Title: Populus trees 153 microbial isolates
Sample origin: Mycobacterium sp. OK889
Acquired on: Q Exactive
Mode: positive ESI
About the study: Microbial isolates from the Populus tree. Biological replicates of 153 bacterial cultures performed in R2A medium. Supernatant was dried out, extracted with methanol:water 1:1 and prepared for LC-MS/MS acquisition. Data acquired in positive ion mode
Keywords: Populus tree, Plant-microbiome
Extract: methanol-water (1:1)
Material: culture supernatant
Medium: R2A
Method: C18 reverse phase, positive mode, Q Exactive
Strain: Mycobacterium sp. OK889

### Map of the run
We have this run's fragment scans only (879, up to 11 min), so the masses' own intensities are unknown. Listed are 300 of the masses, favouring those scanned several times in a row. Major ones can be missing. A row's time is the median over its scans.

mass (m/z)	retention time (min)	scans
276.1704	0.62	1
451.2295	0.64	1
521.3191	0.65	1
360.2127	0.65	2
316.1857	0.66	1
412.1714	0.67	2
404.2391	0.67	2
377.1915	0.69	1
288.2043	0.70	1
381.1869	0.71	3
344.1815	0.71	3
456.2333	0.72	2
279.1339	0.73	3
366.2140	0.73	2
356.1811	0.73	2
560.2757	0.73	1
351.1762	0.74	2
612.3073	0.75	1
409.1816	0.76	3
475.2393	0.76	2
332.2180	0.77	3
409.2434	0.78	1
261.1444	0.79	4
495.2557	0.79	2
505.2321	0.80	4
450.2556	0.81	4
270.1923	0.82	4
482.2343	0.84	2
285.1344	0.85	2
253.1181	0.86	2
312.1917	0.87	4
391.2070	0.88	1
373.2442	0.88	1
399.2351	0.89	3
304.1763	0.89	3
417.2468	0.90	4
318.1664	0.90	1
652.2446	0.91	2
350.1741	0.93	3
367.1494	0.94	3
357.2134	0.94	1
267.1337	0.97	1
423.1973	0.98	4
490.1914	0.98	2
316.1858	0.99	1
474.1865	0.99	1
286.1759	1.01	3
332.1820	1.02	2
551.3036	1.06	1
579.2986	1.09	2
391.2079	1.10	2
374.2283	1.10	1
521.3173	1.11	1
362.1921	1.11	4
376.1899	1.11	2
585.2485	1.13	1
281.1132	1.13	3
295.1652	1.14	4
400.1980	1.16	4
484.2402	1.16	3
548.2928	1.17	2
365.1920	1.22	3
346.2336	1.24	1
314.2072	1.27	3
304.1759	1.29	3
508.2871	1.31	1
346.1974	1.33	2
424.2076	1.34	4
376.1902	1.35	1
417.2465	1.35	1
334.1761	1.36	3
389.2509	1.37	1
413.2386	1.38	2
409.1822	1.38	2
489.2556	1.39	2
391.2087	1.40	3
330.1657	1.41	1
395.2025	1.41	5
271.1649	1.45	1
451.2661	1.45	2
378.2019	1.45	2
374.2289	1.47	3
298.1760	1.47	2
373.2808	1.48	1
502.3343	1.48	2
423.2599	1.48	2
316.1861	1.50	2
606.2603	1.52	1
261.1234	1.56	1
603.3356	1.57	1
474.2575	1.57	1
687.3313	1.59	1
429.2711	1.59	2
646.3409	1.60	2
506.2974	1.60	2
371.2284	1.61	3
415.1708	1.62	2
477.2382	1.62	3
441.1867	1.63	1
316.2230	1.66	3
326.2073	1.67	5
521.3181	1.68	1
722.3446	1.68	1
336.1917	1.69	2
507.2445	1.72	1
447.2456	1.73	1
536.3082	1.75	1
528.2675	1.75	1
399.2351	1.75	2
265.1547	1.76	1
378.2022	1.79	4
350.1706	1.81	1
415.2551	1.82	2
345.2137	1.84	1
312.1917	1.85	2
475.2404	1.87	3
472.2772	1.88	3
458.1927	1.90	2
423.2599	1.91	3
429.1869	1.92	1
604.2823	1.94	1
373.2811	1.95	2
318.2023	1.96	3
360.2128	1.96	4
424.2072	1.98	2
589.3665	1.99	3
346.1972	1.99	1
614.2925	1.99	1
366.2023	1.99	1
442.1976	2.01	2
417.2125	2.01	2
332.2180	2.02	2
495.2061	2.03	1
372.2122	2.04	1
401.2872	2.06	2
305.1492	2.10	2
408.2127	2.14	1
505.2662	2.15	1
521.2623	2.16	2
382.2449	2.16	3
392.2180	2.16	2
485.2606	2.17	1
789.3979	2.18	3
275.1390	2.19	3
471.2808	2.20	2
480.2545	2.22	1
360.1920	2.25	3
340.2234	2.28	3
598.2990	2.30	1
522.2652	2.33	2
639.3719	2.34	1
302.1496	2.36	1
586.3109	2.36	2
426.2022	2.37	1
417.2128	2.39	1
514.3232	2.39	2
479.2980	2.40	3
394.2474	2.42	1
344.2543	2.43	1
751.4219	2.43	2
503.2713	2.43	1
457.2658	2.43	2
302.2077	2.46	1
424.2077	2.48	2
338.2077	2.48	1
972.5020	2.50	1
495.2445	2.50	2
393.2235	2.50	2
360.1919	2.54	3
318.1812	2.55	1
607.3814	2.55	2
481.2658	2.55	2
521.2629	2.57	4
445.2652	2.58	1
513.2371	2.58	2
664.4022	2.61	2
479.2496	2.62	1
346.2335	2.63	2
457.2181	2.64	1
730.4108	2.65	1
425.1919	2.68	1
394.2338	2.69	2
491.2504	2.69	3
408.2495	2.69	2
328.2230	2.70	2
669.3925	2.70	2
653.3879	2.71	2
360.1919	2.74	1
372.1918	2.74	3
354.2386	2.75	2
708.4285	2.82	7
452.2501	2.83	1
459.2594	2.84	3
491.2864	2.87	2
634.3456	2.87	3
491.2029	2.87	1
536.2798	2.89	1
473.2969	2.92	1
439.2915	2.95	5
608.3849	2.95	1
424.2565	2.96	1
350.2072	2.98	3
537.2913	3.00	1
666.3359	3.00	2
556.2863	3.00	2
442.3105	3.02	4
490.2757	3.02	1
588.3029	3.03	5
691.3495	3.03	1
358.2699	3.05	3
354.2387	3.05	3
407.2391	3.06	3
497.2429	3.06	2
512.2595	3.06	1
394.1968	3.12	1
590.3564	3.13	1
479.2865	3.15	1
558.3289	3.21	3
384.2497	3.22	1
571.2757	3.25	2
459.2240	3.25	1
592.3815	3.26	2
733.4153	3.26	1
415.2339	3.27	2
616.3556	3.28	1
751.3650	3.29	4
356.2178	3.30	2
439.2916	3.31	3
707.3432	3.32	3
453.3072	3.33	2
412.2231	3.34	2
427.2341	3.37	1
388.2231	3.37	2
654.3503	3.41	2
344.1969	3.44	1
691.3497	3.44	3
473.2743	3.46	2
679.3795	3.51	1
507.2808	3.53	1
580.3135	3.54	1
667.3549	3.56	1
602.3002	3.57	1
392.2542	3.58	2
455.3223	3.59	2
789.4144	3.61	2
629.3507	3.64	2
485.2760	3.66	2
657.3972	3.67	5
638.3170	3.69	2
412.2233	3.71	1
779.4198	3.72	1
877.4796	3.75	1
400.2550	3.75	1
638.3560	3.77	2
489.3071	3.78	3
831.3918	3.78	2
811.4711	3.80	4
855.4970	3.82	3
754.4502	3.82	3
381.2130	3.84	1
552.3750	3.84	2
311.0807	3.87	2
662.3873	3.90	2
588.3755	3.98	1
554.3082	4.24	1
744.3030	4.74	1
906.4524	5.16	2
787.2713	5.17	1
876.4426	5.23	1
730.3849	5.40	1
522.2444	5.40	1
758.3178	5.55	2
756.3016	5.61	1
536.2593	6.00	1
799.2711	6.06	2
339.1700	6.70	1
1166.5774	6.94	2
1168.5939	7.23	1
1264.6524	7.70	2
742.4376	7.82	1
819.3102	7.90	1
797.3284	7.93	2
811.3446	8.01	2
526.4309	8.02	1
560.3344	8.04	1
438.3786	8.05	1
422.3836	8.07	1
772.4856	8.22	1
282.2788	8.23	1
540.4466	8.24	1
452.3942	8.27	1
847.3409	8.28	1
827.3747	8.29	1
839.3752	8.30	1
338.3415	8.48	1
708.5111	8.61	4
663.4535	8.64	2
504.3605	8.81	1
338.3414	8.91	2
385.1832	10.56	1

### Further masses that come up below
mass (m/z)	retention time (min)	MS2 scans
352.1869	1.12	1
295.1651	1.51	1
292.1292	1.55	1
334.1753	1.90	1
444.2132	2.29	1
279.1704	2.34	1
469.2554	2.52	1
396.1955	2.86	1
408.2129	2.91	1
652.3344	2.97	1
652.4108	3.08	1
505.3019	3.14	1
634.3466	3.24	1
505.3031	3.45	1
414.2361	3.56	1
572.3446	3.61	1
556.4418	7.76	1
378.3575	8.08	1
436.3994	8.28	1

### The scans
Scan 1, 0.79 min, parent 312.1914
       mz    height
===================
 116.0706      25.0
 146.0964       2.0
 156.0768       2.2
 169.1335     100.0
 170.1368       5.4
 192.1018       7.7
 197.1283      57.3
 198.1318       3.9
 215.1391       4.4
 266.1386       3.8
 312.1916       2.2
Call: Tentatively Pro-Val-Pro, CC(C)C(NC(=O)C1CCCN1)C(=O)N1CCCC1C(=O)O or a related isomer (C15H25N3O4, [M+H]+).
Structure candidates for C15H25N3O4 [M+H]+, most likely first: Pro-Val-Pro, CC(C)C(NC(=O)C1CCCN1)C(=O)N1CCCC1C(=O)O: 42% | Val-pro-pro, CC(C)C(N)C(=O)N1CCCC1C(=O)N1CCCC1C(=O)O: 11% | none of these: 47%
Peak formulas, by exact mass: m/z 312.1916 C15H26N3O4+ (precursor) | m/z 215.1391 C10H19N2O3+ (loss of C5H7NO) | m/z 197.1283 C10H17N2O2+ | m/z 192.1018 C11H14NO2+ | m/z 169.1335 C9H17N2O+ | m/z 116.0706 C5H10NO2+

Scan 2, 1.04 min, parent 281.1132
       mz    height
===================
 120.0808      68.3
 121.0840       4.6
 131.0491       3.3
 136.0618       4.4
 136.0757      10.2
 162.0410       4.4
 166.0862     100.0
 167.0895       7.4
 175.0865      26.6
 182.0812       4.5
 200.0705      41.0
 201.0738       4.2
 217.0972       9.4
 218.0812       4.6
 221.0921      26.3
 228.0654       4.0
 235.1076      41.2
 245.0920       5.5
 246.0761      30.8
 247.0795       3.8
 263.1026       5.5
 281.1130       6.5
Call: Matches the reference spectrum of Asp-Phe. Formula C13H16N2O5, ion [M+H]+, structure NC(CC(=O)O)C(=O)NC(Cc1ccccc1)C(=O)O.
Peak formulas, by exact mass: m/z 281.1130 C13H17N2O5+ (precursor) | m/z 263.1026 C13H15N2O4+ (loss of H2O) | m/z 246.0761 C13H12NO4+ (loss of H2O + NH3) | m/z 245.0920 C13H13N2O3+ (loss of 2 H2O) | m/z 235.1076 C12H15N2O3+ (loss of CH2O2) | m/z 228.0654 C13H10NO3+ (loss of 2 H2O + NH3) | m/z 221.0921 C11H13N2O3+ (*C(N)C(=O)NC(Cc1ccccc1)C(=O)O) | m/z 218.0812 C12H12NO3+ (loss of CH5NO2) | m/z 217.0972 C12H13N2O2+ (loss of CH2O2 + H2O) | m/z 200.0705 C12H10NO2+ | m/z 175.0865 C10H11N2O+ | m/z 166.0862 C9H12NO2+ (*NC(Cc1ccccc1)C(=O)O) | m/z 131.0491 C9H7O+

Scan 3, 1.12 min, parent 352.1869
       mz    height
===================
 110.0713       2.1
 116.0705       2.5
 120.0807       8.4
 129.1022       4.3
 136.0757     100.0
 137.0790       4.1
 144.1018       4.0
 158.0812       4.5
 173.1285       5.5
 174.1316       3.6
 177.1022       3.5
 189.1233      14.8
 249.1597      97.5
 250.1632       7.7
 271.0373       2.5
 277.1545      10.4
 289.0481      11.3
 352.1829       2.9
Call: Tentatively Tyr-Leu-Gly, CC(C)CC(NC(=O)C(N)Cc1ccc(O)cc1)C(=O)NCC(=O)O or a related isomer (C17H25N3O5, [M+H]+).
Structure candidates for C17H25N3O5 [M+H]+, most likely first: Tyr-Leu-Gly, CC(C)CC(NC(=O)C(N)Cc1ccc(O)cc1)C(=O)NCC(=O)O: 40% | Tyr-Ile-Gly, CCC(C)C(NC(=O)C(N)Cc1ccc(O)cc1)C(=O)NCC(=O)O: 11% | none of these: 49%
Peak formulas, by exact mass: m/z 352.1829 C17H26N3O5+ (precursor) | m/z 277.1545 C15H21N2O3+ (loss of C2H5NO2) | m/z 249.1597 C14H21N2O2+ | m/z 189.1233 C8H17N2O3+ | m/z 173.1285 C8H17N2O2+ | m/z 158.0812 C7H12NO3+ | m/z 144.1018 C7H14NO2+

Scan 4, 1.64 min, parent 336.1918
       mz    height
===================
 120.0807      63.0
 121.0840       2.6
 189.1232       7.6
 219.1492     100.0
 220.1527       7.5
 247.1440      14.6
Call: Tentatively Phe-Val-Ala, CC(NC(=O)C(NC(=O)C(N)Cc1ccccc1)C(C)C)C(=O)O or a related isomer (C17H25N3O4, [M+H]+).
Structure candidates for C17H25N3O4 [M+H]+, most likely first: Phe-Val-Ala, CC(NC(=O)C(NC(=O)C(N)Cc1ccccc1)C(C)C)C(=O)O: 35% | none of these: 65%
Peak formulas, by exact mass: m/z 247.1440 C14H19N2O2+ (loss of C3H7NO2) | m/z 219.1492 C13H19N2O+ | m/z 189.1232 C8H17N2O3+

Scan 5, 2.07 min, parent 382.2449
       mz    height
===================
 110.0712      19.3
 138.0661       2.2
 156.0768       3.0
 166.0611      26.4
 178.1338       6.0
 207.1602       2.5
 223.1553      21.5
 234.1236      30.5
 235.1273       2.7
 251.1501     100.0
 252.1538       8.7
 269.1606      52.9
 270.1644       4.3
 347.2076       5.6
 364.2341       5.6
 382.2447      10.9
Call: Tentatively CCC(C)C(N)C(=O)NC(Cc1cnc[nH]1)C(=O)NC(CC(C)C)C(=O)O or a related isomer (C18H31N5O4, [M+H]+).
Peak formulas, by exact mass: m/z 382.2447 C18H32N5O4+ (precursor) | m/z 364.2341 C18H30N5O3+ (loss of H2O) | m/z 347.2076 C18H27N4O3+ (loss of H2O + NH3) | m/z 269.1606 C12H21N4O3+ | m/z 251.1501 C12H19N4O2+ | m/z 234.1236 C12H16N3O2+ | m/z 223.1553 C11H19N4O+ | m/z 178.1338 C10H16N3+ | m/z 166.0611 C7H8N3O2+ | m/z 110.0712 C5H8N3+

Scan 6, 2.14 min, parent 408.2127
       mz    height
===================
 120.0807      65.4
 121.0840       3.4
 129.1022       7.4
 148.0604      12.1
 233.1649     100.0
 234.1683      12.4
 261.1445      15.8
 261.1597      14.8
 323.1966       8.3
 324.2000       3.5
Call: Tentatively Phe-Leu-Glu, CC(C)CC(NC(=O)C(N)Cc1ccccc1)C(=O)NC(CCC(=O)O)C(=O)O or a related isomer (C20H29N3O6, [M+H]+). Class: Polypeptides.
Structure candidates for C20H29N3O6 [M+H]+, most likely first: Phe-Leu-Glu, CC(C)CC(NC(=O)C(N)Cc1ccccc1)C(=O)NC(CCC(=O)O)C(=O)O: 16% | Phe-Ile-Glu, CCC(C)C(NC(=O)C(N)Cc1ccccc1)C(=O)NC(CCC(=O)O)C(=O)O: 11% | Ile-Phe-Glu, CCC(C)C(N)C(=O)NC(Cc1ccccc1)C(=O)NC(CCC(=O)O)C(=O)O: 3% | none of these: 70%
Peak formulas, by exact mass: m/z 323.1966 C17H27N2O4+ (loss of C3H3NO2) | m/z 261.1597 C15H21N2O2+ | m/z 261.1445 C11H21N2O5+ | m/z 233.1649 C14H21N2O+ | m/z 148.0604 C5H10NO4+

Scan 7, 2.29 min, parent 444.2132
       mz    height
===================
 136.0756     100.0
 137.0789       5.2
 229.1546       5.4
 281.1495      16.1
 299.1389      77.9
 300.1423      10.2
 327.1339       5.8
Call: Tentatively Tyr-Tyr-Val, CC(C)C(NC(=O)C(Cc1ccc(O)cc1)NC(=O)C(N)Cc1ccc(O)cc1)C(=O)O or a related isomer (C23H29N3O6, [M+H]+).
Peak formulas, by exact mass: m/z 327.1339 C18H19N2O4+ | m/z 299.1389 C17H19N2O3+ | m/z 281.1495 C14H21N2O4+ | m/z 229.1546 C11H21N2O3+

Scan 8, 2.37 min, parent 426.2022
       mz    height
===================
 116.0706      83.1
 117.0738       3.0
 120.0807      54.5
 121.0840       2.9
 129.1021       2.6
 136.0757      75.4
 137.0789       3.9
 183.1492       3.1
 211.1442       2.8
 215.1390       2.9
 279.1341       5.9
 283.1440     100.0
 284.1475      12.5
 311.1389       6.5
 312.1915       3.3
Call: [M+H]+ of C23H27N3O5; probably Phe-Tyr-Pro, NC(Cc1ccccc1)C(=O)NC(Cc1ccc(O)cc1)C(=O)N1CCCC1C(=O)O or a near isomer. Class: Carboxylic acids and derivatives.
Peak formulas, by exact mass: m/z 311.1389 C18H19N2O3+ | m/z 283.1440 C17H19N2O2+ | m/z 279.1341 C14H19N2O4+ | m/z 116.0706 C5H10NO2+

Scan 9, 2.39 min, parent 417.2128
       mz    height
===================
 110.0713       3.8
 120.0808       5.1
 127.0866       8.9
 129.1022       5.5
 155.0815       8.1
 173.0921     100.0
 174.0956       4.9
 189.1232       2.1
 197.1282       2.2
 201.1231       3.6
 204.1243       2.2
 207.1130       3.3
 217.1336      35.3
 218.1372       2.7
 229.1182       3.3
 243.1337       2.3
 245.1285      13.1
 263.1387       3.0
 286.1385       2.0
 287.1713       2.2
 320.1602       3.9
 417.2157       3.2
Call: Tentatively O=C(O)CNC(=O)C1CCCN1C(=O)C(Cc1ccccc1)NC(=O)C1CCCN1 or a related isomer (C21H28N4O5, [M+H]+).
Peak formulas, by exact mass: m/z 417.2157 C21H29N4O5+ (precursor) | m/z 245.1285 C14H17N2O2+ | m/z 217.1336 C13H17N2O+ | m/z 173.0921 C7H13N2O3+ | m/z 155.0815 C7H11N2O2+ | m/z 127.0866 C6H11N2O+

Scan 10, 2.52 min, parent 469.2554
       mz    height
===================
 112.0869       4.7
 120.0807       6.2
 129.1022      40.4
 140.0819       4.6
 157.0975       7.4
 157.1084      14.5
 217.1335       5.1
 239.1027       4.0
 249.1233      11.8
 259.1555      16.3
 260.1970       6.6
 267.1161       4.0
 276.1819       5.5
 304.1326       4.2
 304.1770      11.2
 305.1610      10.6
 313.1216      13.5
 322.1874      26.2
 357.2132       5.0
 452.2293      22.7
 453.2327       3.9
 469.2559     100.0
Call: Tentatively Arg-Phe-Phe, NC(N)=NCCCC(N)C(=O)NC(Cc1ccccc1)C(=O)NC(Cc1ccccc1)C(=O)O or a related isomer (C24H32N6O4, [M+H]+).
Structure candidates for C24H32N6O4 [M+H]+, most likely first: Arg-Phe-Phe, NC(N)=NCCCC(N)C(=O)NC(Cc1ccccc1)C(=O)NC(Cc1ccccc1)C(=O)O: 39% | Phe-Arg-Phe, NC(N)=NCCCC(NC(=O)C(N)Cc1ccccc1)C(=O)NC(Cc1ccccc1)C(=O)O: 5% | none of these: 56%
Peak formulas, by exact mass: m/z 469.2559 C24H33N6O4+ (precursor) | m/z 452.2293 C24H30N5O4+ (loss of NH3) | m/z 322.1874 C15H24N5O3+ | m/z 305.1610 C15H21N4O3+ | m/z 304.1770 C15H22N5O2+ | m/z 304.1326 C20H18NO2+ | m/z 276.1819 C14H22N5O+ | m/z 260.1970 C12H26N3O3+ | m/z 259.1555 C14H19N4O+ | m/z 249.1233 C13H17N2O3+ | m/z 239.1027 C11H15N2O4+ | m/z 217.1335 C13H17N2O+ | m/z 157.1084 C6H13N4O+ | m/z 157.0975 C7H13N2O2+ | m/z 140.0819 C6H10N3O+ | m/z 112.0869 C5H10N3+

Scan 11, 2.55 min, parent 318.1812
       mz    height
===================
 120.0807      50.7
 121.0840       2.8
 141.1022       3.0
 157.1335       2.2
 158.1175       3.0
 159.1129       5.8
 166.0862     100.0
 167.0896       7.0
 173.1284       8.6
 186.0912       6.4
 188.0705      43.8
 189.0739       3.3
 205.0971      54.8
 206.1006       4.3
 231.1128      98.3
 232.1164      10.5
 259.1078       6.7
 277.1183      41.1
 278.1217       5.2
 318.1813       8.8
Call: [M+H]+ of C17H23N3O3; probably H-ile-trp-oh, CCC(C)C(N)C(=O)NC(Cc1c[nH]c2ccccc12)C(=O)O or a near isomer. Class: Carboxylic acids and derivatives.
Structure candidates for C17H23N3O3 [M+H]+, most likely first: H-ile-trp-oh, CCC(C)C(N)C(=O)NC(Cc1c[nH]c2ccccc12)C(=O)O: 7% | Leu-Trp, CC(C)CC(N)C(=O)NC(Cc1c[nH]c2ccccc12)C(=O)O: 3% | none of these: 90%
Peak formulas, by exact mass: m/z 318.1813 C17H24N3O3+ (precursor) | m/z 259.1078 C14H15N2O3+ (loss of C3H9N) | m/z 231.1128 C13H15N2O2+ (loss of C4H9NO) | m/z 205.0971 C11H13N2O2+ | m/z 188.0705 C11H10NO2+ | m/z 186.0912 C12H12NO+ | m/z 173.1284 C8H17N2O2+ | m/z 166.0862 C9H12NO2+ | m/z 159.1129 C7H15N2O2+

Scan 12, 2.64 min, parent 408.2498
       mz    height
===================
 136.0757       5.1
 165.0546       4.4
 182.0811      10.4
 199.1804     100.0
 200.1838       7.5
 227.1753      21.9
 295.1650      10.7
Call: Tentatively Ile-Leu-Tyr, CCC(C)C(N)C(=O)NC(CC(C)C)C(=O)NC(Cc1ccc(O)cc1)C(=O)O or a related isomer (C21H33N3O5, [M+H]+).
Peak formulas, by exact mass: m/z 295.1650 C15H23N2O4+ | m/z 227.1753 C12H23N2O2+ | m/z 199.1804 C11H23N2O+ | m/z 182.0811 C9H12NO3+ | m/z 165.0546 C9H9O3+

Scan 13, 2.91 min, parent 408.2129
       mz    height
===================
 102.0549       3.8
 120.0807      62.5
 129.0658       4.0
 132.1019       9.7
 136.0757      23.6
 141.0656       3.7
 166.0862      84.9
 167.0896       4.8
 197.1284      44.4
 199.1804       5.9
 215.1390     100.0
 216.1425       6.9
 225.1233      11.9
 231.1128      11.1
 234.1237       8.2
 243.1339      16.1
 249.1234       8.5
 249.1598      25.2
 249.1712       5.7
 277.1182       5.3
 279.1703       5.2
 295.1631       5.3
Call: Tentatively Glu-Leu-Phe, CC(C)CC(NC(=O)C(N)CCC(=O)O)C(=O)NC(Cc1ccccc1)C(=O)O or a related isomer (C20H29N3O6, [M+H]+). Class: Polypeptides.
Structure candidates for C20H29N3O6 [M+H]+, most likely first: Glu-Leu-Phe, CC(C)CC(NC(=O)C(N)CCC(=O)O)C(=O)NC(Cc1ccccc1)C(=O)O: 27% | none of these: 73%
Peak formulas, by exact mass: m/z 279.1703 C15H23N2O3+ | m/z 277.1182 C14H17N2O4+ | m/z 249.1598 C14H21N2O2+ | m/z 249.1234 C13H17N2O3+ | m/z 243.1339 C11H19N2O4+ | m/z 234.1237 C12H16N3O2+ | m/z 231.1128 C13H15N2O2+ | m/z 225.1233 C11H17N2O3+ | m/z 215.1390 C10H19N2O3+ | m/z 199.1804 C11H23N2O+ | m/z 197.1284 C10H17N2O2+ | m/z 166.0862 C9H12NO2+ | m/z 132.1019 C6H14NO2+ | m/z 129.0658 C5H9N2O2+

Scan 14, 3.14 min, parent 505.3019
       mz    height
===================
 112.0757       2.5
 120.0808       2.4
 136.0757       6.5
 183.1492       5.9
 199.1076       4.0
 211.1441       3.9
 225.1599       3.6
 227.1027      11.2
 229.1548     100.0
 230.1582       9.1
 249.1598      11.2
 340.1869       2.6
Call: Tentatively Neuromedin N (1-4), CCC(C)C(N)C(=O)N1CCCC1C(=O)NC(Cc1ccc(O)cc1)C(=O)NC(C(=O)O)C(C)CC or a related isomer (C26H40N4O6, [M+H]+). Class: Polypeptides.
Peak formulas, by exact mass: m/z 249.1598 C14H21N2O2+ | m/z 229.1548 C11H21N2O3+ | m/z 227.1027 C10H15N2O4+ | m/z 183.1492 C10H19N2O+

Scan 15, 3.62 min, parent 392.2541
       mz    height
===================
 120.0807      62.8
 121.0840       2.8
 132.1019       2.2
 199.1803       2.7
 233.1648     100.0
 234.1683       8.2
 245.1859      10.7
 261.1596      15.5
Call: Tentatively Phe-Leu-Leu, CC(C)CC(NC(=O)C(CC(C)C)NC(=O)C(N)Cc1ccccc1)C(=O)O or a related isomer (C21H33N3O4, [M+H]+).
Structure candidates for C21H33N3O4 [M+H]+, most likely first: Phe-Leu-Leu, CC(C)CC(NC(=O)C(CC(C)C)NC(=O)C(N)Cc1ccccc1)C(=O)O: 34% | Phe-Leu-Ile, CCC(C)C(NC(=O)C(CC(C)C)NC(=O)C(N)Cc1ccccc1)C(=O)O: 14% | Phe-Ile-Leu, CCC(C)C(NC(=O)C(N)Cc1ccccc1)C(=O)NC(CC(C)C)C(=O)O: 8% | Phe-Ile-Ile, CCC(C)C(NC(=O)C(NC(=O)C(N)Cc1ccccc1)C(C)CC)C(=O)O: 5% | none of these: 39%
Peak formulas, by exact mass: m/z 261.1596 C15H21N2O2+ | m/z 245.1859 C12H25N2O3+ | m/z 233.1648 C14H21N2O+

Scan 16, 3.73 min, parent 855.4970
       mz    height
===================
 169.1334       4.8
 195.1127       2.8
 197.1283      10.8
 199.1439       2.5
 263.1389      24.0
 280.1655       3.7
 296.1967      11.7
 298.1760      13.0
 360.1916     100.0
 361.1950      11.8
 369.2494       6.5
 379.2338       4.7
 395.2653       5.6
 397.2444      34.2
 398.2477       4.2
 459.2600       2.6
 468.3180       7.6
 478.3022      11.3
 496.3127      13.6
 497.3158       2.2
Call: Tentatively CC(C)C(NC(=O)C(NC(=O)C1CCCN1C(=O)C(N)C(C)O)C(C)C)C(=O)NC(C(=O)N1CCCC1C(=O)N1CCCC1C(=O)NC(Cc1ccccc1)C(=O)O)C(C)C or a related isomer (C43H66N8O10, [M+H]+). Class: Polypeptides.
Peak formulas, by exact mass: m/z 360.1916 C19H26N3O4+ | m/z 298.1760 C14H24N3O4+ | m/z 296.1967 C15H26N3O3+ | m/z 263.1389 C14H19N2O3+ | m/z 197.1283 C10H17N2O2+ | m/z 169.1334 C9H17N2O+

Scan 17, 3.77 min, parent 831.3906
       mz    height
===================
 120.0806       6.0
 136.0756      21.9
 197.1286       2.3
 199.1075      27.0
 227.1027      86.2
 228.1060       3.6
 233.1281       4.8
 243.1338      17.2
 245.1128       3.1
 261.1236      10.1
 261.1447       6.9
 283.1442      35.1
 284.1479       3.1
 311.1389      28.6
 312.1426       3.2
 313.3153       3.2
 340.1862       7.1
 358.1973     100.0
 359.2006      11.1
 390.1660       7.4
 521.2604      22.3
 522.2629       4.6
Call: Tentatively CC(C)CC(NC(=O)C(CCC(=O)O)NC(=O)C1CCCN1C(=O)C(Cc1ccc(O)cc1)NC(=O)C(Cc1ccccc1)NC(=O)C(N)Cc1ccc(O)cc1)C(=O)O or a related isomer (C43H54N6O11, [M+H]+).
Structure candidates for C43H54N6O11 [M+H]+, most likely first: CC(C)CC(NC(=O)C(CCC(=O)O)NC(=O)C1CCCN1C(=O)C(Cc1ccc(O)cc1)NC(=O)C(Cc1ccccc1)NC(=O)C(N)Cc1ccc(O)cc1)C(=O)O: 38% | none of these: 62%
Peak formulas, by exact mass: m/z 521.2604 C25H37N4O8+ | m/z 390.1660 C19H24N3O6+ | m/z 358.1973 C16H28N3O6+ | m/z 340.1862 C16H26N3O5+ | m/z 311.1389 C18H19N2O3+ | m/z 283.1442 C17H19N2O2+ | m/z 261.1447 C11H21N2O5+ | m/z 261.1236 C14H17N2O3+ | m/z 243.1338 C11H19N2O4+ | m/z 233.1281 C13H17N2O2+ | m/z 227.1027 C10H15N2O4+ | m/z 199.1075 C9H15N2O3+

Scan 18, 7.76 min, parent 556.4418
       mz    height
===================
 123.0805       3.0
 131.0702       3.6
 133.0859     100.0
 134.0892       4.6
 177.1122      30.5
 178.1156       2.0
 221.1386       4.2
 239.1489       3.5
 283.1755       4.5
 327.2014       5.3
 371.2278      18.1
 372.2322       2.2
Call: Tentatively Octaethylene glycol monododecyl ether, CCCCCCCCCCCCOCCOCCOCCOCCOCCOCCOCCOCCO or a related isomer (C28H58O9, [M+NH4]+).
Peak formulas, by exact mass: m/z 371.2278 C16H35O9+ | m/z 327.2014 C14H31O8+ | m/z 283.1755 C12H27O7+ | m/z 221.1386 C10H21O5+ | m/z 177.1122 C8H17O4+ | m/z 133.0859 C6H13O3+

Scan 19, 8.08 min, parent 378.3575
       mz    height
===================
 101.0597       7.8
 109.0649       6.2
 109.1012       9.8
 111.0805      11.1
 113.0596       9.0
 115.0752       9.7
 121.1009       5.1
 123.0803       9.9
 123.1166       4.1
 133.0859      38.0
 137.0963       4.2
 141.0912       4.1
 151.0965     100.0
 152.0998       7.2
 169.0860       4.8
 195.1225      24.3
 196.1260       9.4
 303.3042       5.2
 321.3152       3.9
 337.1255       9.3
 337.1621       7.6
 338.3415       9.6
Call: Tentatively 2-[2-(2-pentadecoxyethoxy)ethoxy]ethanol, CCCCCCCCCCCCCCCOCCOCCOCCO or a related isomer (C21H44O4, [M+NH4]+).
Peak formulas, by exact mass: m/z 151.0965 C6H15O4+ | m/z 141.0912 C8H13O2+ | m/z 137.0963 C9H13O+ | m/z 123.1166 C9H15+ | m/z 123.0803 C8H11O+ | m/z 121.1009 C9H13+ | m/z 115.0752 C6H11O2+ | m/z 113.0596 C6H9O2+ | m/z 111.0805 C7H11O+ | m/z 109.1012 C8H13+ | m/z 109.0649 C7H9O+ | m/z 101.0597 C5H9O2+

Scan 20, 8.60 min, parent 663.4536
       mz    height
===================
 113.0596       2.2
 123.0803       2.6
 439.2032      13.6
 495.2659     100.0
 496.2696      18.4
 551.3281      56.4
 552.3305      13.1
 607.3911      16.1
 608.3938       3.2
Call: Neutral formula C42H63O4P ([M+H]+); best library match Tris(2,4-di-tert-butylphenyl)phosphate, SMILES CC(C)(C)c1ccc(OP(=O)(Oc2ccc(C(C)(C)C)cc2C(C)(C)C)Oc2ccc(C(C)(C)C)cc2C(C)(C)C)c(C(C)(C)C)c1. Isomers are not excluded.
Peak formulas, by exact mass: m/z 607.3911 C38H56O4P+ (loss of C4H8) | m/z 551.3281 C34H48O4P+ | m/z 495.2659 C30H40O4P+ | m/z 439.2032 C26H32O4P+

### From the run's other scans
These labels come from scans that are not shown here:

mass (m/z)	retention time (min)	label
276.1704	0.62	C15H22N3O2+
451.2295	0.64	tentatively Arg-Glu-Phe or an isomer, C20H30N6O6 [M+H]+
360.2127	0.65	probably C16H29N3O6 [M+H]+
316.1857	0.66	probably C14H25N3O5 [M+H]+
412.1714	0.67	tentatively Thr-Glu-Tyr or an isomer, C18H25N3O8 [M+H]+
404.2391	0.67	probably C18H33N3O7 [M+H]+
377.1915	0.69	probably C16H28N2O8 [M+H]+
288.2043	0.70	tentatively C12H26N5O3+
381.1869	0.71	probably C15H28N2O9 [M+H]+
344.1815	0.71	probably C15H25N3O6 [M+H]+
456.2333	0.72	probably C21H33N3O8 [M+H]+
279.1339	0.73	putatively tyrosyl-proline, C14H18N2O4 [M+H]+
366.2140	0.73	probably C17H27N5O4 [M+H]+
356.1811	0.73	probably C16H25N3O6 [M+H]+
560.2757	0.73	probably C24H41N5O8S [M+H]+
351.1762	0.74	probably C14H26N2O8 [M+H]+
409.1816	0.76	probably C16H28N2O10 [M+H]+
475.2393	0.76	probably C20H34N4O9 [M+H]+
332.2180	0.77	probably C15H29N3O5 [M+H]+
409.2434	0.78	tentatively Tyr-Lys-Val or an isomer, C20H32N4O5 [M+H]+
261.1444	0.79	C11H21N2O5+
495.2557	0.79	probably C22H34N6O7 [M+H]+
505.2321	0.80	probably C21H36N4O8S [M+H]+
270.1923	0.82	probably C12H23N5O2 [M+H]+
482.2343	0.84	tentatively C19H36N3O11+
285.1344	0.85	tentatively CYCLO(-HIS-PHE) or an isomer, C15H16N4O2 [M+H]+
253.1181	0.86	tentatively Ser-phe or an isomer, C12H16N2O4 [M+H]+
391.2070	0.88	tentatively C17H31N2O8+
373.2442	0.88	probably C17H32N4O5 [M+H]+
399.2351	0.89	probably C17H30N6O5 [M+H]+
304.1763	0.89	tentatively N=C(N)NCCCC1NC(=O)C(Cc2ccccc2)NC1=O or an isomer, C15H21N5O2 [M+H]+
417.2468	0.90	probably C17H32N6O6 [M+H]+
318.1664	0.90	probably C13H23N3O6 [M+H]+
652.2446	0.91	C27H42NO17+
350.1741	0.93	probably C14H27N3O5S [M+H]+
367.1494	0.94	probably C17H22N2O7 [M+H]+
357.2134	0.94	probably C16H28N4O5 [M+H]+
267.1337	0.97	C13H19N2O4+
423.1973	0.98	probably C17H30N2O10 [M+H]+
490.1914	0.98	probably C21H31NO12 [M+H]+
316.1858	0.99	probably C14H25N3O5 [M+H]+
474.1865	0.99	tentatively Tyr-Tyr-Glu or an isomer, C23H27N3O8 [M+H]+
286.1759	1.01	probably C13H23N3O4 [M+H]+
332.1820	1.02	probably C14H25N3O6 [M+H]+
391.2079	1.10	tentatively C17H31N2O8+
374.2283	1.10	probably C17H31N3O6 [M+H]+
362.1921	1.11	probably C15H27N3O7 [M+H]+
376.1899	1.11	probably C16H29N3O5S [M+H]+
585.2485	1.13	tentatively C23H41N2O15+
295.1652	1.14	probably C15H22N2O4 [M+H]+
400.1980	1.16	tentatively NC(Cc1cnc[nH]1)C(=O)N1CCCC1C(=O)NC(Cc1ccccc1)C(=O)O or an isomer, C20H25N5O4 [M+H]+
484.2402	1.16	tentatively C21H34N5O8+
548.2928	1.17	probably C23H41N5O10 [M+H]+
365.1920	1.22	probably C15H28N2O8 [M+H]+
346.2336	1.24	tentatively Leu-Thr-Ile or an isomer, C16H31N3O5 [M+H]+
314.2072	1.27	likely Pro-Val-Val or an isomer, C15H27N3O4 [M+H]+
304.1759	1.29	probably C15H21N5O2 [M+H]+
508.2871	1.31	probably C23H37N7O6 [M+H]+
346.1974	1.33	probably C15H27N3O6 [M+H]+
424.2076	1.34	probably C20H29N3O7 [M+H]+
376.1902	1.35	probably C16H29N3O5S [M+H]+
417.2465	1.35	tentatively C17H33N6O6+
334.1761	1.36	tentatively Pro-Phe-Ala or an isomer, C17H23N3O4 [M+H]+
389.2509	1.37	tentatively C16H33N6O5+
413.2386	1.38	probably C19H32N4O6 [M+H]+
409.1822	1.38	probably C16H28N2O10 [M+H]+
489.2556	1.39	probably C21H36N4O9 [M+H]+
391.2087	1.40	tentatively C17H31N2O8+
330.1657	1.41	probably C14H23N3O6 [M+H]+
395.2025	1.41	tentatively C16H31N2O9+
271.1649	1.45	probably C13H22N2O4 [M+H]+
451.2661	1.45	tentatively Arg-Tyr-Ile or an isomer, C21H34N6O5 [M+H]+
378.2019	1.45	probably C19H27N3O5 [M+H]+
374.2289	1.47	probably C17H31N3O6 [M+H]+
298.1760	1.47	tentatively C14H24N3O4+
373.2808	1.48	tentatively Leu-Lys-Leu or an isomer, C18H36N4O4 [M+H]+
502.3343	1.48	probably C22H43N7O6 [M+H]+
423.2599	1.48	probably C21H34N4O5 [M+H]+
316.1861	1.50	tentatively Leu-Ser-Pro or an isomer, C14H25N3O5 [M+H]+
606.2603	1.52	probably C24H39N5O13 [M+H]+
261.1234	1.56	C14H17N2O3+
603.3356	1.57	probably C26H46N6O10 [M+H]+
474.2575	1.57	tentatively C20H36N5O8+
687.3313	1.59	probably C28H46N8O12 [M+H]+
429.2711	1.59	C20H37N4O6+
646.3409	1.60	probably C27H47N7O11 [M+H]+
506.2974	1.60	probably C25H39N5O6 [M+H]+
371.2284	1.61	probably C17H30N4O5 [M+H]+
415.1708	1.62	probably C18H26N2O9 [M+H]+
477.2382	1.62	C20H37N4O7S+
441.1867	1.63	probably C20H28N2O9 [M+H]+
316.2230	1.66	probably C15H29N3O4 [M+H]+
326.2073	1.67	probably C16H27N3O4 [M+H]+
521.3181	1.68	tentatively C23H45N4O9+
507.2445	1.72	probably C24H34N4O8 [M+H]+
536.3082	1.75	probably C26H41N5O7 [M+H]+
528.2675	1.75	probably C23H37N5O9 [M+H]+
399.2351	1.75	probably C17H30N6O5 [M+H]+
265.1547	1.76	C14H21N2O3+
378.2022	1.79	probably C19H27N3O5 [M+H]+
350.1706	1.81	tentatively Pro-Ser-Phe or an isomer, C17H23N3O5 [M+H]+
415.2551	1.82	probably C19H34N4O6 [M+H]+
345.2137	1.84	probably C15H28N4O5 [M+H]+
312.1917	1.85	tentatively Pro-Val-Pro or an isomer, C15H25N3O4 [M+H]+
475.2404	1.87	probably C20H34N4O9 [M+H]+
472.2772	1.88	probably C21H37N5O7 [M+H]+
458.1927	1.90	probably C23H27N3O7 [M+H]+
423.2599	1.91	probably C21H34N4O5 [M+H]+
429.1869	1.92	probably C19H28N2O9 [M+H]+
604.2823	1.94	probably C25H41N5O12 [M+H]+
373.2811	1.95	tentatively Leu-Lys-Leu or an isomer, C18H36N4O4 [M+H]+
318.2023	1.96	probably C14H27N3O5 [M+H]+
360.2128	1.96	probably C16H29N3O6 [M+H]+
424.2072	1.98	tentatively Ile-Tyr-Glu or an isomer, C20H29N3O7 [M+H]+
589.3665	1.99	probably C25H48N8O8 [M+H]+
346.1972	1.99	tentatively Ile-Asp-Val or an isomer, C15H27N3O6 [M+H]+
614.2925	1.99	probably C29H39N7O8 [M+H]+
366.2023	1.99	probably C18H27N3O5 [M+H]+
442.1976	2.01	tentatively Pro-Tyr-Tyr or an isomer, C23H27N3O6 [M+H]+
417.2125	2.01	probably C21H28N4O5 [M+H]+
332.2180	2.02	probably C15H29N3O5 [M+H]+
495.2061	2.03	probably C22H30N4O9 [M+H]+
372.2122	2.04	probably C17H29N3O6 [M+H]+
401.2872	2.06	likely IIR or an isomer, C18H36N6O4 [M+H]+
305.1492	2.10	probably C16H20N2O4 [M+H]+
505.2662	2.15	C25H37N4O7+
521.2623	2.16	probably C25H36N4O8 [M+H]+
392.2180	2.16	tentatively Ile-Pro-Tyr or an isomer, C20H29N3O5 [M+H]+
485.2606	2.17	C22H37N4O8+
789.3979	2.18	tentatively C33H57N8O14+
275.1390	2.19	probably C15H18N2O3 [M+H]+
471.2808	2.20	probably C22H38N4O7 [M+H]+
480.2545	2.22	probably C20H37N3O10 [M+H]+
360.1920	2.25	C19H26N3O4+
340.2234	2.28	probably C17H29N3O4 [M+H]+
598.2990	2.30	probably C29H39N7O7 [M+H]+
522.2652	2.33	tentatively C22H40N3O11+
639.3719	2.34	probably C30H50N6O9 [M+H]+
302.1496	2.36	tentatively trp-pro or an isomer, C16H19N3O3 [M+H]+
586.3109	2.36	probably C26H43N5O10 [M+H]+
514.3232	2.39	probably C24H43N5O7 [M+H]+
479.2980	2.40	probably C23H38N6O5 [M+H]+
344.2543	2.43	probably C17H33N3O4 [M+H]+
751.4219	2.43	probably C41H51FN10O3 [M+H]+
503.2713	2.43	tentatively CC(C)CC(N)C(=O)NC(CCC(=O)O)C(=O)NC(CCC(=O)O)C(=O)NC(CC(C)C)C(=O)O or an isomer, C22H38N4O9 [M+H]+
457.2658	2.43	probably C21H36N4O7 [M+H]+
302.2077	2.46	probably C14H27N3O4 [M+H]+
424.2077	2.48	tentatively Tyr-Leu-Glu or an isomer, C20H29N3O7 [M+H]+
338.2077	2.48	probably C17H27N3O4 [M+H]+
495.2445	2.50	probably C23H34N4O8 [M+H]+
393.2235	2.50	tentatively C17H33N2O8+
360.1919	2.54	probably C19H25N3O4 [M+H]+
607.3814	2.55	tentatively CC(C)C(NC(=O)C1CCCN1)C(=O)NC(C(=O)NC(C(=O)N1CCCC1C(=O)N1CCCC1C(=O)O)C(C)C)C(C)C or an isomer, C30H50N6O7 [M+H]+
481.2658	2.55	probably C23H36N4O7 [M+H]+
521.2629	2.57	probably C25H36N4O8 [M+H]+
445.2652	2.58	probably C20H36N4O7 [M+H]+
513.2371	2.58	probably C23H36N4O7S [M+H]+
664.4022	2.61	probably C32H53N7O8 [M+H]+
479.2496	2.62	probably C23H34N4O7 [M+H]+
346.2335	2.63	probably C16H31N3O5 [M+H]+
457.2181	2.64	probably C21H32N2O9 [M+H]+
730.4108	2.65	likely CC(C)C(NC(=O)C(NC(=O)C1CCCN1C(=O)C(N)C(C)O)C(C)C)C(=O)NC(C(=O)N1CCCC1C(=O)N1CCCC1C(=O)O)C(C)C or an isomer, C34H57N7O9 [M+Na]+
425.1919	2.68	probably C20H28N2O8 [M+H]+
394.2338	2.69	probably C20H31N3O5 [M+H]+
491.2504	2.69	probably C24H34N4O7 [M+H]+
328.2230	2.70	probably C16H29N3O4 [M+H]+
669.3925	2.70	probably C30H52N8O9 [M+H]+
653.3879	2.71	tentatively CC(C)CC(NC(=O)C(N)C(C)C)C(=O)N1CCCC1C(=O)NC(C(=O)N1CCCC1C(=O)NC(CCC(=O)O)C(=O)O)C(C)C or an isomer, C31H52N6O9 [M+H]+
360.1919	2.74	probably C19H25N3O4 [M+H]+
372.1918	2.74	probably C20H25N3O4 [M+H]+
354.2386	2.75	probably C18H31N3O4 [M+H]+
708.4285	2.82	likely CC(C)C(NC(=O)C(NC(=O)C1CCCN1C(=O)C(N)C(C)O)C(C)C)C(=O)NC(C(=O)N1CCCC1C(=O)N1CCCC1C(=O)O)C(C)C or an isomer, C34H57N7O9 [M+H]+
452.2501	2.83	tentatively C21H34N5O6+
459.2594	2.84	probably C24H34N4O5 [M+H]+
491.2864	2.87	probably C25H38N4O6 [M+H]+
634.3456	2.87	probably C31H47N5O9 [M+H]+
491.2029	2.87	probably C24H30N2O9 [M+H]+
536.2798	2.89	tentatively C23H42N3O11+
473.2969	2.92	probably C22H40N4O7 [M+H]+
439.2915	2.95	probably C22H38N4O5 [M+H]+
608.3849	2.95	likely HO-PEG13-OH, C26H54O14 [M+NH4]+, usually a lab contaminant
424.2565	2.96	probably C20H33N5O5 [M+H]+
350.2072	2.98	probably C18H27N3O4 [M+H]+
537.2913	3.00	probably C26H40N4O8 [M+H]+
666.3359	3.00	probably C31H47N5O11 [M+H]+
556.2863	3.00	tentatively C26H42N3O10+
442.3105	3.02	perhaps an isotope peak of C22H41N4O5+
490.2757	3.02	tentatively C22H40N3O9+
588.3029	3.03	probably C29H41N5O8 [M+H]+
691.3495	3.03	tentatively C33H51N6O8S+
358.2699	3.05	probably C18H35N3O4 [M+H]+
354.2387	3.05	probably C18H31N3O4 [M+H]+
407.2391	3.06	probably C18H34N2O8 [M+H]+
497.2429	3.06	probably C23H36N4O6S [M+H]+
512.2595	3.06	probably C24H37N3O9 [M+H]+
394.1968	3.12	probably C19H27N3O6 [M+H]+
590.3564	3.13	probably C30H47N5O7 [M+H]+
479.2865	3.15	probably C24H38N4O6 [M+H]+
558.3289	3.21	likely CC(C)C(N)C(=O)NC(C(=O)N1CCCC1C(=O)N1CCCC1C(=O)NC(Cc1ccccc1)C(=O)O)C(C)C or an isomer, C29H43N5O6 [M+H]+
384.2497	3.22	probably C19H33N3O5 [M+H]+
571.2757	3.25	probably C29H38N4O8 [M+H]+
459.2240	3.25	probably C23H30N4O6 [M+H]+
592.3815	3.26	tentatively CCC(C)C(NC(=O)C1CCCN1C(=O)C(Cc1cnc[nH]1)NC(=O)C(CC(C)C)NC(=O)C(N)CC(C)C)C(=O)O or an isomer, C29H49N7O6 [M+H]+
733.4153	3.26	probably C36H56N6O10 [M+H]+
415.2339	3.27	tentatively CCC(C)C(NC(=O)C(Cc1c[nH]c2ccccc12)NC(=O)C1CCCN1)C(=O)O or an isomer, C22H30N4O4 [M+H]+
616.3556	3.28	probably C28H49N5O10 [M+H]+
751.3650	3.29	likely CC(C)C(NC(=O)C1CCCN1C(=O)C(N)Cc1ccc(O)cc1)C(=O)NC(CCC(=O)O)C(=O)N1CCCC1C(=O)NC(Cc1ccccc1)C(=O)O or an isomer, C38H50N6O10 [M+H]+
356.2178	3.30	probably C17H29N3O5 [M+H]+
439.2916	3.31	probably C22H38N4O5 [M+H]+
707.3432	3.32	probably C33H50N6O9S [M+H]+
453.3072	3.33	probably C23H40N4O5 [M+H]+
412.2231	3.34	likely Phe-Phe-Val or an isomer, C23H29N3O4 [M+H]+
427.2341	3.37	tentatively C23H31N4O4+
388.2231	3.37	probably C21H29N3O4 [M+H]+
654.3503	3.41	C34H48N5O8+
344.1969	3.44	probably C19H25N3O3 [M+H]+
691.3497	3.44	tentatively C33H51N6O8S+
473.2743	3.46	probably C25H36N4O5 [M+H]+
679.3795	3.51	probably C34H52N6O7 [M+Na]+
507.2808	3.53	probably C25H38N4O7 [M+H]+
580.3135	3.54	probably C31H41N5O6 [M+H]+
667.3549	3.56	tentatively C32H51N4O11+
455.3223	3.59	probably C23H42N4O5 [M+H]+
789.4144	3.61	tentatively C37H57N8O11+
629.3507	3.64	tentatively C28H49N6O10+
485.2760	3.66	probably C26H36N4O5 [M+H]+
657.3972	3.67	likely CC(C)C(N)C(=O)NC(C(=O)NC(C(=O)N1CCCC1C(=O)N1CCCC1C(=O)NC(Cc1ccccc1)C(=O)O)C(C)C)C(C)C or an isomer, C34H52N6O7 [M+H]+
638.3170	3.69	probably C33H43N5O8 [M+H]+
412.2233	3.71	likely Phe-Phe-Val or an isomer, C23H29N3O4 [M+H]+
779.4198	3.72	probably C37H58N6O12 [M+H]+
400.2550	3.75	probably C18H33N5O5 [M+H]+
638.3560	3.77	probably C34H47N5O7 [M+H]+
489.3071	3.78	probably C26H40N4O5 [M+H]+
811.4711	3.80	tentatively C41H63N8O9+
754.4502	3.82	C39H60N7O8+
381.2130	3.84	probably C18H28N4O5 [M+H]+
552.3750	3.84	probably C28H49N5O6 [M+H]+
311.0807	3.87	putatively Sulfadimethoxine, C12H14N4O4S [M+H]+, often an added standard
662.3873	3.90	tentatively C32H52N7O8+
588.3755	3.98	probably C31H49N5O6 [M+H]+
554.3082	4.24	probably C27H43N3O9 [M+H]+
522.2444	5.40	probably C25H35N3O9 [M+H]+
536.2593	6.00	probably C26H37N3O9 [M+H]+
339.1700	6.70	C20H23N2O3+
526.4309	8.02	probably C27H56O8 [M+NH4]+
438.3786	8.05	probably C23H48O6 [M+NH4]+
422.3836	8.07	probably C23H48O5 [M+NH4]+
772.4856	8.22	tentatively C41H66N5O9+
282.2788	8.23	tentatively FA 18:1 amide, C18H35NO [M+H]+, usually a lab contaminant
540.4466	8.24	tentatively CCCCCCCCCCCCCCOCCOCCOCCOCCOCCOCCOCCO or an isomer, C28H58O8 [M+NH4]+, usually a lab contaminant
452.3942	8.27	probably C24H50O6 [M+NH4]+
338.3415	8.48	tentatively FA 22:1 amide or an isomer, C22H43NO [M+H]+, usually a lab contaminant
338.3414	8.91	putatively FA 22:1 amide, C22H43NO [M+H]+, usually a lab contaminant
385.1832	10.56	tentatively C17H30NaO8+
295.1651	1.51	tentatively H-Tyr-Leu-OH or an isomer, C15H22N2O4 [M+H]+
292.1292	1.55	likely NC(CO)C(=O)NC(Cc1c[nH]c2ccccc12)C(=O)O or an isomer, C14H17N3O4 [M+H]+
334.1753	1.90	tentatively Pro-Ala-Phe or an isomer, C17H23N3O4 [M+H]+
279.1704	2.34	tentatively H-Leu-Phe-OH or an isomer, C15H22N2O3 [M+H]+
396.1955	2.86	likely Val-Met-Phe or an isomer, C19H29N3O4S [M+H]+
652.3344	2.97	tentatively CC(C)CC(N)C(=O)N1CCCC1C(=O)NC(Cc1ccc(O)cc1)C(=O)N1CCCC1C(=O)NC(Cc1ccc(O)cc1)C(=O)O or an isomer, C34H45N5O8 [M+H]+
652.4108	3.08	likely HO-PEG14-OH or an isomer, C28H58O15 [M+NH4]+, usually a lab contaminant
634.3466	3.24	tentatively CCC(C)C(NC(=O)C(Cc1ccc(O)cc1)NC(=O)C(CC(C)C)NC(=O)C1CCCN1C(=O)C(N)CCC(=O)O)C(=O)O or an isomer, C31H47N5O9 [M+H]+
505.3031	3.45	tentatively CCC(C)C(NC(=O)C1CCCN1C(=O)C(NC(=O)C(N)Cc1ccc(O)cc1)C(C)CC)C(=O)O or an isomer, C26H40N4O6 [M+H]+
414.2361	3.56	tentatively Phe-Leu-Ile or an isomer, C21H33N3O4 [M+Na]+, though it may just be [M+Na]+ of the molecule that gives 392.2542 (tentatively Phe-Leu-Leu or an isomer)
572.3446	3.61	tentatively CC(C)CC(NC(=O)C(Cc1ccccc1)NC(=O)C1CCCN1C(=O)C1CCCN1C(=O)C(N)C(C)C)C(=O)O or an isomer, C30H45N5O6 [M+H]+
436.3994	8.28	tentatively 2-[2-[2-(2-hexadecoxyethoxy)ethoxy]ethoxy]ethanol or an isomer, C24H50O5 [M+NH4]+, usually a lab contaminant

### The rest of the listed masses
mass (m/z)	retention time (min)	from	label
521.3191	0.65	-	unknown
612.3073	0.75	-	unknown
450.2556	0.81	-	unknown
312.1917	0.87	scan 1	tentatively Pro-Val-Pro or an isomer, C15H25N3O4 [M+H]+
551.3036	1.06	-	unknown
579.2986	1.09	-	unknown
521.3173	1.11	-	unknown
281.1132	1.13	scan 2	putatively Asp-Phe, C13H16N2O5 [M+H]+
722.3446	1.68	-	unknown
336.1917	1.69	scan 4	tentatively Phe-Val-Ala or an isomer, C17H25N3O4 [M+H]+
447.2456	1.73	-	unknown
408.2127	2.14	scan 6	tentatively Phe-Leu-Glu or an isomer, C20H29N3O6 [M+H]+
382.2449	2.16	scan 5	tentatively CCC(C)C(N)C(=O)NC(Cc1cnc[nH]1)C(=O)NC(CC(C)C)C(=O)O or an isomer, C18H31N5O4 [M+H]+
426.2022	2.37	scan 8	likely Phe-Tyr-Pro or an isomer, C23H27N3O5 [M+H]+
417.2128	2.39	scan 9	tentatively O=C(O)CNC(=O)C1CCCN1C(=O)C(Cc1ccccc1)NC(=O)C1CCCN1 or an isomer, C21H28N4O5 [M+H]+
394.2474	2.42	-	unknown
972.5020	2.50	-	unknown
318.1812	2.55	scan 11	likely H-ile-trp-oh or an isomer, C17H23N3O3 [M+H]+
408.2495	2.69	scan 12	tentatively Ile-Leu-Tyr or an isomer, C21H33N3O5 [M+H]+
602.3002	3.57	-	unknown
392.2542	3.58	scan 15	tentatively Phe-Leu-Leu or an isomer, C21H33N3O4 [M+H]+
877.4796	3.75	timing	probably [M+Na]+ of the molecule that gives 855.4970 (C43H66N8O10)
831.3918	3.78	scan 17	tentatively CC(C)CC(NC(=O)C(CCC(=O)O)NC(=O)C1CCCN1C(=O)C(Cc1ccc(O)cc1)NC(=O)C(Cc1ccccc1)NC(=O)C(N)Cc1ccc(O)cc1)C(=O)O or an isomer, C43H54N6O11 [M+H]+
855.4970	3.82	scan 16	tentatively CC(C)C(NC(=O)C(NC(=O)C1CCCN1C(=O)C(N)C(C)O)C(C)C)C(=O)NC(C(=O)N1CCCC1C(=O)N1CCCC1C(=O)NC(Cc1ccccc1)C(=O)O)C(C)C or an isomer, C43H66N8O10 [M+H]+
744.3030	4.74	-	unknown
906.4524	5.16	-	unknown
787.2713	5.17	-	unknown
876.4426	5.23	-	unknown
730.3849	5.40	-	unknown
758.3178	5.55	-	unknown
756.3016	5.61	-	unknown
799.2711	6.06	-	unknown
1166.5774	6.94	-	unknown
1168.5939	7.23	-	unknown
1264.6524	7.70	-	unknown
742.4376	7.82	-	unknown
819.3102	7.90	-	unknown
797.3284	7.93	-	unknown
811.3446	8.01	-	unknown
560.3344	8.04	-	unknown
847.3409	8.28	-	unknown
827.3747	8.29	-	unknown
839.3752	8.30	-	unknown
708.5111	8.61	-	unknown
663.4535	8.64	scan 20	putatively Tris(2,4-di-tert-butylphenyl)phosphate, C42H63O4P [M+H]+, usually a lab contaminant
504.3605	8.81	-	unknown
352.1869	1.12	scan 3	tentatively Tyr-Leu-Gly or an isomer, C17H25N3O5 [M+H]+
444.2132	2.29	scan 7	tentatively Tyr-Tyr-Val or an isomer, C23H29N3O6 [M+H]+
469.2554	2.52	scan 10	tentatively Arg-Phe-Phe or an isomer, C24H32N6O4 [M+H]+
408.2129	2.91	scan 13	tentatively Glu-Leu-Phe or an isomer, C20H29N3O6 [M+H]+
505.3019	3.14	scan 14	tentatively Neuromedin N (1-4) or an isomer, C26H40N4O6 [M+H]+
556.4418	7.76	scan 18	tentatively Octaethylene glycol monododecyl ether or an isomer, C28H58O9 [M+NH4]+, usually a lab contaminant
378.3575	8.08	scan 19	tentatively 2-[2-(2-pentadecoxyethoxy)ethoxy]ethanol or an isomer, C21H44O4 [M+NH4]+, usually a lab contaminant

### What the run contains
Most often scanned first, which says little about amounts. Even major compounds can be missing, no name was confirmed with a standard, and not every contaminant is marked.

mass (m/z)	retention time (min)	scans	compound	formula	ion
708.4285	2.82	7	likely CC(C)C(NC(=O)C(NC(=O)C1CCCN1C(=O)C(N)C(C)O)C(C)C)C(=O)NC(C(=O)N1CCCC1C(=O)N1CCCC1C(=O)O)C(C)C or an isomer	C34H57N7O9	[M+H]+
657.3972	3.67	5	likely CC(C)C(N)C(=O)NC(C(=O)NC(C(=O)N1CCCC1C(=O)N1CCCC1C(=O)NC(Cc1ccccc1)C(=O)O)C(C)C)C(C)C or an isomer	C34H52N6O7	[M+H]+
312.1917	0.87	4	tentatively Pro-Val-Pro or an isomer	C15H25N3O4	[M+H]+
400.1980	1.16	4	tentatively NC(Cc1cnc[nH]1)C(=O)N1CCCC1C(=O)NC(Cc1ccccc1)C(=O)O or an isomer	C20H25N5O4	[M+H]+
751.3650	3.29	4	likely CC(C)C(NC(=O)C1CCCN1C(=O)C(N)Cc1ccc(O)cc1)C(=O)NC(CCC(=O)O)C(=O)N1CCCC1C(=O)NC(Cc1ccccc1)C(=O)O or an isomer	C38H50N6O10	[M+H]+
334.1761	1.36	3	tentatively Pro-Phe-Ala or an isomer	C17H23N3O4	[M+H]+
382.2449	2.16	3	tentatively CCC(C)C(N)C(=O)NC(Cc1cnc[nH]1)C(=O)NC(CC(C)C)C(=O)O or an isomer	C18H31N5O4	[M+H]+
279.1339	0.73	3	putatively tyrosyl-proline	C14H18N2O4	[M+H]+
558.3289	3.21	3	likely CC(C)C(N)C(=O)NC(C(=O)N1CCCC1C(=O)N1CCCC1C(=O)NC(Cc1ccccc1)C(=O)O)C(C)C or an isomer	C29H43N5O6	[M+H]+
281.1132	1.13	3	putatively Asp-Phe	C13H16N2O5	[M+H]+
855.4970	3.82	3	tentatively CC(C)C(NC(=O)C(NC(=O)C1CCCN1C(=O)C(N)C(C)O)C(C)C)C(=O)NC(C(=O)N1CCCC1C(=O)N1CCCC1C(=O)NC(Cc1ccccc1)C(=O)O)C(C)C or an isomer	C43H66N8O10	[M+H]+
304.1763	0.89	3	tentatively N=C(N)NCCCC1NC(=O)C(Cc2ccccc2)NC1=O or an isomer	C15H21N5O2	[M+H]+
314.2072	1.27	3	likely Pro-Val-Val or an isomer	C15H27N3O4	[M+H]+
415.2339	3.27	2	tentatively CCC(C)C(NC(=O)C(Cc1c[nH]c2ccccc12)NC(=O)C1CCCN1)C(=O)O or an isomer	C22H30N4O4	[M+H]+
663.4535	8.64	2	putatively Tris(2,4-di-tert-butylphenyl)phosphate, usually a lab contaminant	C42H63O4P	[M+H]+
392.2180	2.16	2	tentatively Ile-Pro-Tyr or an isomer	C20H29N3O5	[M+H]+
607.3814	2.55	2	tentatively CC(C)C(NC(=O)C1CCCN1)C(=O)NC(C(=O)NC(C(=O)N1CCCC1C(=O)N1CCCC1C(=O)O)C(C)C)C(C)C or an isomer	C30H50N6O7	[M+H]+
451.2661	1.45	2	tentatively Arg-Tyr-Ile or an isomer	C21H34N6O5	[M+H]+
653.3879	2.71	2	tentatively CC(C)CC(NC(=O)C(N)C(C)C)C(=O)N1CCCC1C(=O)NC(C(=O)N1CCCC1C(=O)NC(CCC(=O)O)C(=O)O)C(C)C or an isomer	C31H52N6O9	[M+H]+
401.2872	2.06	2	likely IIR or an isomer	C18H36N6O4	[M+H]+
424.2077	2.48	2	tentatively Tyr-Leu-Glu or an isomer	C20H29N3O7	[M+H]+
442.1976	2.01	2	tentatively Pro-Tyr-Tyr or an isomer	C23H27N3O6	[M+H]+
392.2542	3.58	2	tentatively Phe-Leu-Leu or an isomer	C21H33N3O4	[M+H]+
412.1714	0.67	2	tentatively Thr-Glu-Tyr or an isomer	C18H25N3O8	[M+H]+
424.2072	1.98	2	tentatively Ile-Tyr-Glu or an isomer	C20H29N3O7	[M+H]+
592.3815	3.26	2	tentatively CCC(C)C(NC(=O)C1CCCN1C(=O)C(Cc1cnc[nH]1)NC(=O)C(CC(C)C)NC(=O)C(N)CC(C)C)C(=O)O or an isomer	C29H49N7O6	[M+H]+
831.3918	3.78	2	tentatively CC(C)CC(NC(=O)C(CCC(=O)O)NC(=O)C1CCCN1C(=O)C(Cc1ccc(O)cc1)NC(=O)C(Cc1ccccc1)NC(=O)C(N)Cc1ccc(O)cc1)C(=O)O or an isomer	C43H54N6O11	[M+H]+
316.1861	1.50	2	tentatively Leu-Ser-Pro or an isomer	C14H25N3O5	[M+H]+
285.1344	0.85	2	tentatively CYCLO(-HIS-PHE) or an isomer	C15H16N4O2	[M+H]+
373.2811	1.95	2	tentatively Leu-Lys-Leu or an isomer	C18H36N4O4	[M+H]+
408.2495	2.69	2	tentatively Ile-Leu-Tyr or an isomer	C21H33N3O5	[M+H]+
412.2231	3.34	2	likely Phe-Phe-Val or an isomer	C23H29N3O4	[M+H]+
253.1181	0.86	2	tentatively Ser-phe or an isomer	C12H16N2O4	[M+H]+
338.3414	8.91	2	putatively FA 22:1 amide, usually a lab contaminant	C22H43NO	[M+H]+
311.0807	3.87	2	putatively Sulfadimethoxine, often an added standard	C12H14N4O4S	[M+H]+
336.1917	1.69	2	tentatively Phe-Val-Ala or an isomer	C17H25N3O4	[M+H]+
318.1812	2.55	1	likely H-ile-trp-oh or an isomer	C17H23N3O3	[M+H]+
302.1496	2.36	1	tentatively trp-pro or an isomer	C16H19N3O3	[M+H]+
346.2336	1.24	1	tentatively Leu-Thr-Ile or an isomer	C16H31N3O5	[M+H]+
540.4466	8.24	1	tentatively CCCCCCCCCCCCCCOCCOCCOCCOCCOCCOCCOCCO or an isomer, usually a lab contaminant	C28H58O8	[M+NH4]+
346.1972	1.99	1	tentatively Ile-Asp-Val or an isomer	C15H27N3O6	[M+H]+
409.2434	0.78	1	tentatively Tyr-Lys-Val or an isomer	C20H32N4O5	[M+H]+
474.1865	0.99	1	tentatively Tyr-Tyr-Glu or an isomer	C23H27N3O8	[M+H]+
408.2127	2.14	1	tentatively Phe-Leu-Glu or an isomer	C20H29N3O6	[M+H]+
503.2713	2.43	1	tentatively CC(C)CC(N)C(=O)NC(CCC(=O)O)C(=O)NC(CCC(=O)O)C(=O)NC(CC(C)C)C(=O)O or an isomer	C22H38N4O9	[M+H]+
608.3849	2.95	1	likely HO-PEG13-OH, usually a lab contaminant	C26H54O14	[M+NH4]+
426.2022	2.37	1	likely Phe-Tyr-Pro or an isomer	C23H27N3O5	[M+H]+
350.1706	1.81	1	tentatively Pro-Ser-Phe or an isomer	C17H23N3O5	[M+H]+
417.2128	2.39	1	tentatively O=C(O)CNC(=O)C1CCCN1C(=O)C(Cc1ccccc1)NC(=O)C1CCCN1 or an isomer	C21H28N4O5	[M+H]+
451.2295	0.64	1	tentatively Arg-Glu-Phe or an isomer	C20H30N6O6	[M+H]+
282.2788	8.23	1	tentatively FA 18:1 amide, usually a lab contaminant	C18H35NO	[M+H]+
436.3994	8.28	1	tentatively 2-[2-[2-(2-hexadecoxyethoxy)ethoxy]ethoxy]ethanol or an isomer, usually a lab contaminant	C24H50O5	[M+NH4]+
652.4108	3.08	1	likely HO-PEG14-OH or an isomer, usually a lab contaminant	C28H58O15	[M+NH4]+
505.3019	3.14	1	tentatively Neuromedin N (1-4) or an isomer	C26H40N4O6	[M+H]+
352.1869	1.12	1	tentatively Tyr-Leu-Gly or an isomer	C17H25N3O5	[M+H]+
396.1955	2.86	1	likely Val-Met-Phe or an isomer	C19H29N3O4S	[M+H]+
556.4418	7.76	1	tentatively Octaethylene glycol monododecyl ether or an isomer, usually a lab contaminant	C28H58O9	[M+NH4]+
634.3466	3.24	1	tentatively CCC(C)C(NC(=O)C(Cc1ccc(O)cc1)NC(=O)C(CC(C)C)NC(=O)C1CCCN1C(=O)C(N)CCC(=O)O)C(=O)O or an isomer	C31H47N5O9	[M+H]+
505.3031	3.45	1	tentatively CCC(C)C(NC(=O)C1CCCN1C(=O)C(NC(=O)C(N)Cc1ccc(O)cc1)C(C)CC)C(=O)O or an isomer	C26H40N4O6	[M+H]+
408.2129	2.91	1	tentatively Glu-Leu-Phe or an isomer	C20H29N3O6	[M+H]+
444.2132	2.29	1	tentatively Tyr-Tyr-Val or an isomer	C23H29N3O6	[M+H]+
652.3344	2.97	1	tentatively CC(C)CC(N)C(=O)N1CCCC1C(=O)NC(Cc1ccc(O)cc1)C(=O)N1CCCC1C(=O)NC(Cc1ccc(O)cc1)C(=O)O or an isomer	C34H45N5O8	[M+H]+
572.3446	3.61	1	tentatively CC(C)CC(NC(=O)C(Cc1ccccc1)NC(=O)C1CCCN1C(=O)C1CCCN1C(=O)C(N)C(C)C)C(=O)O or an isomer	C30H45N5O6	[M+H]+
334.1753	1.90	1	tentatively Pro-Ala-Phe or an isomer	C17H23N3O4	[M+H]+
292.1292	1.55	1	likely NC(CO)C(=O)NC(Cc1c[nH]c2ccccc12)C(=O)O or an isomer	C14H17N3O4	[M+H]+
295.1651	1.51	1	tentatively H-Tyr-Leu-OH or an isomer	C15H22N2O4	[M+H]+
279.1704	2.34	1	tentatively H-Leu-Phe-OH or an isomer	C15H22N2O3	[M+H]+
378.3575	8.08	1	tentatively 2-[2-(2-pentadecoxyethoxy)ethoxy]ethanol or an isomer, usually a lab contaminant	C21H44O4	[M+NH4]+
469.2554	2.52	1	tentatively Arg-Phe-Phe or an isomer	C24H32N6O4	[M+H]+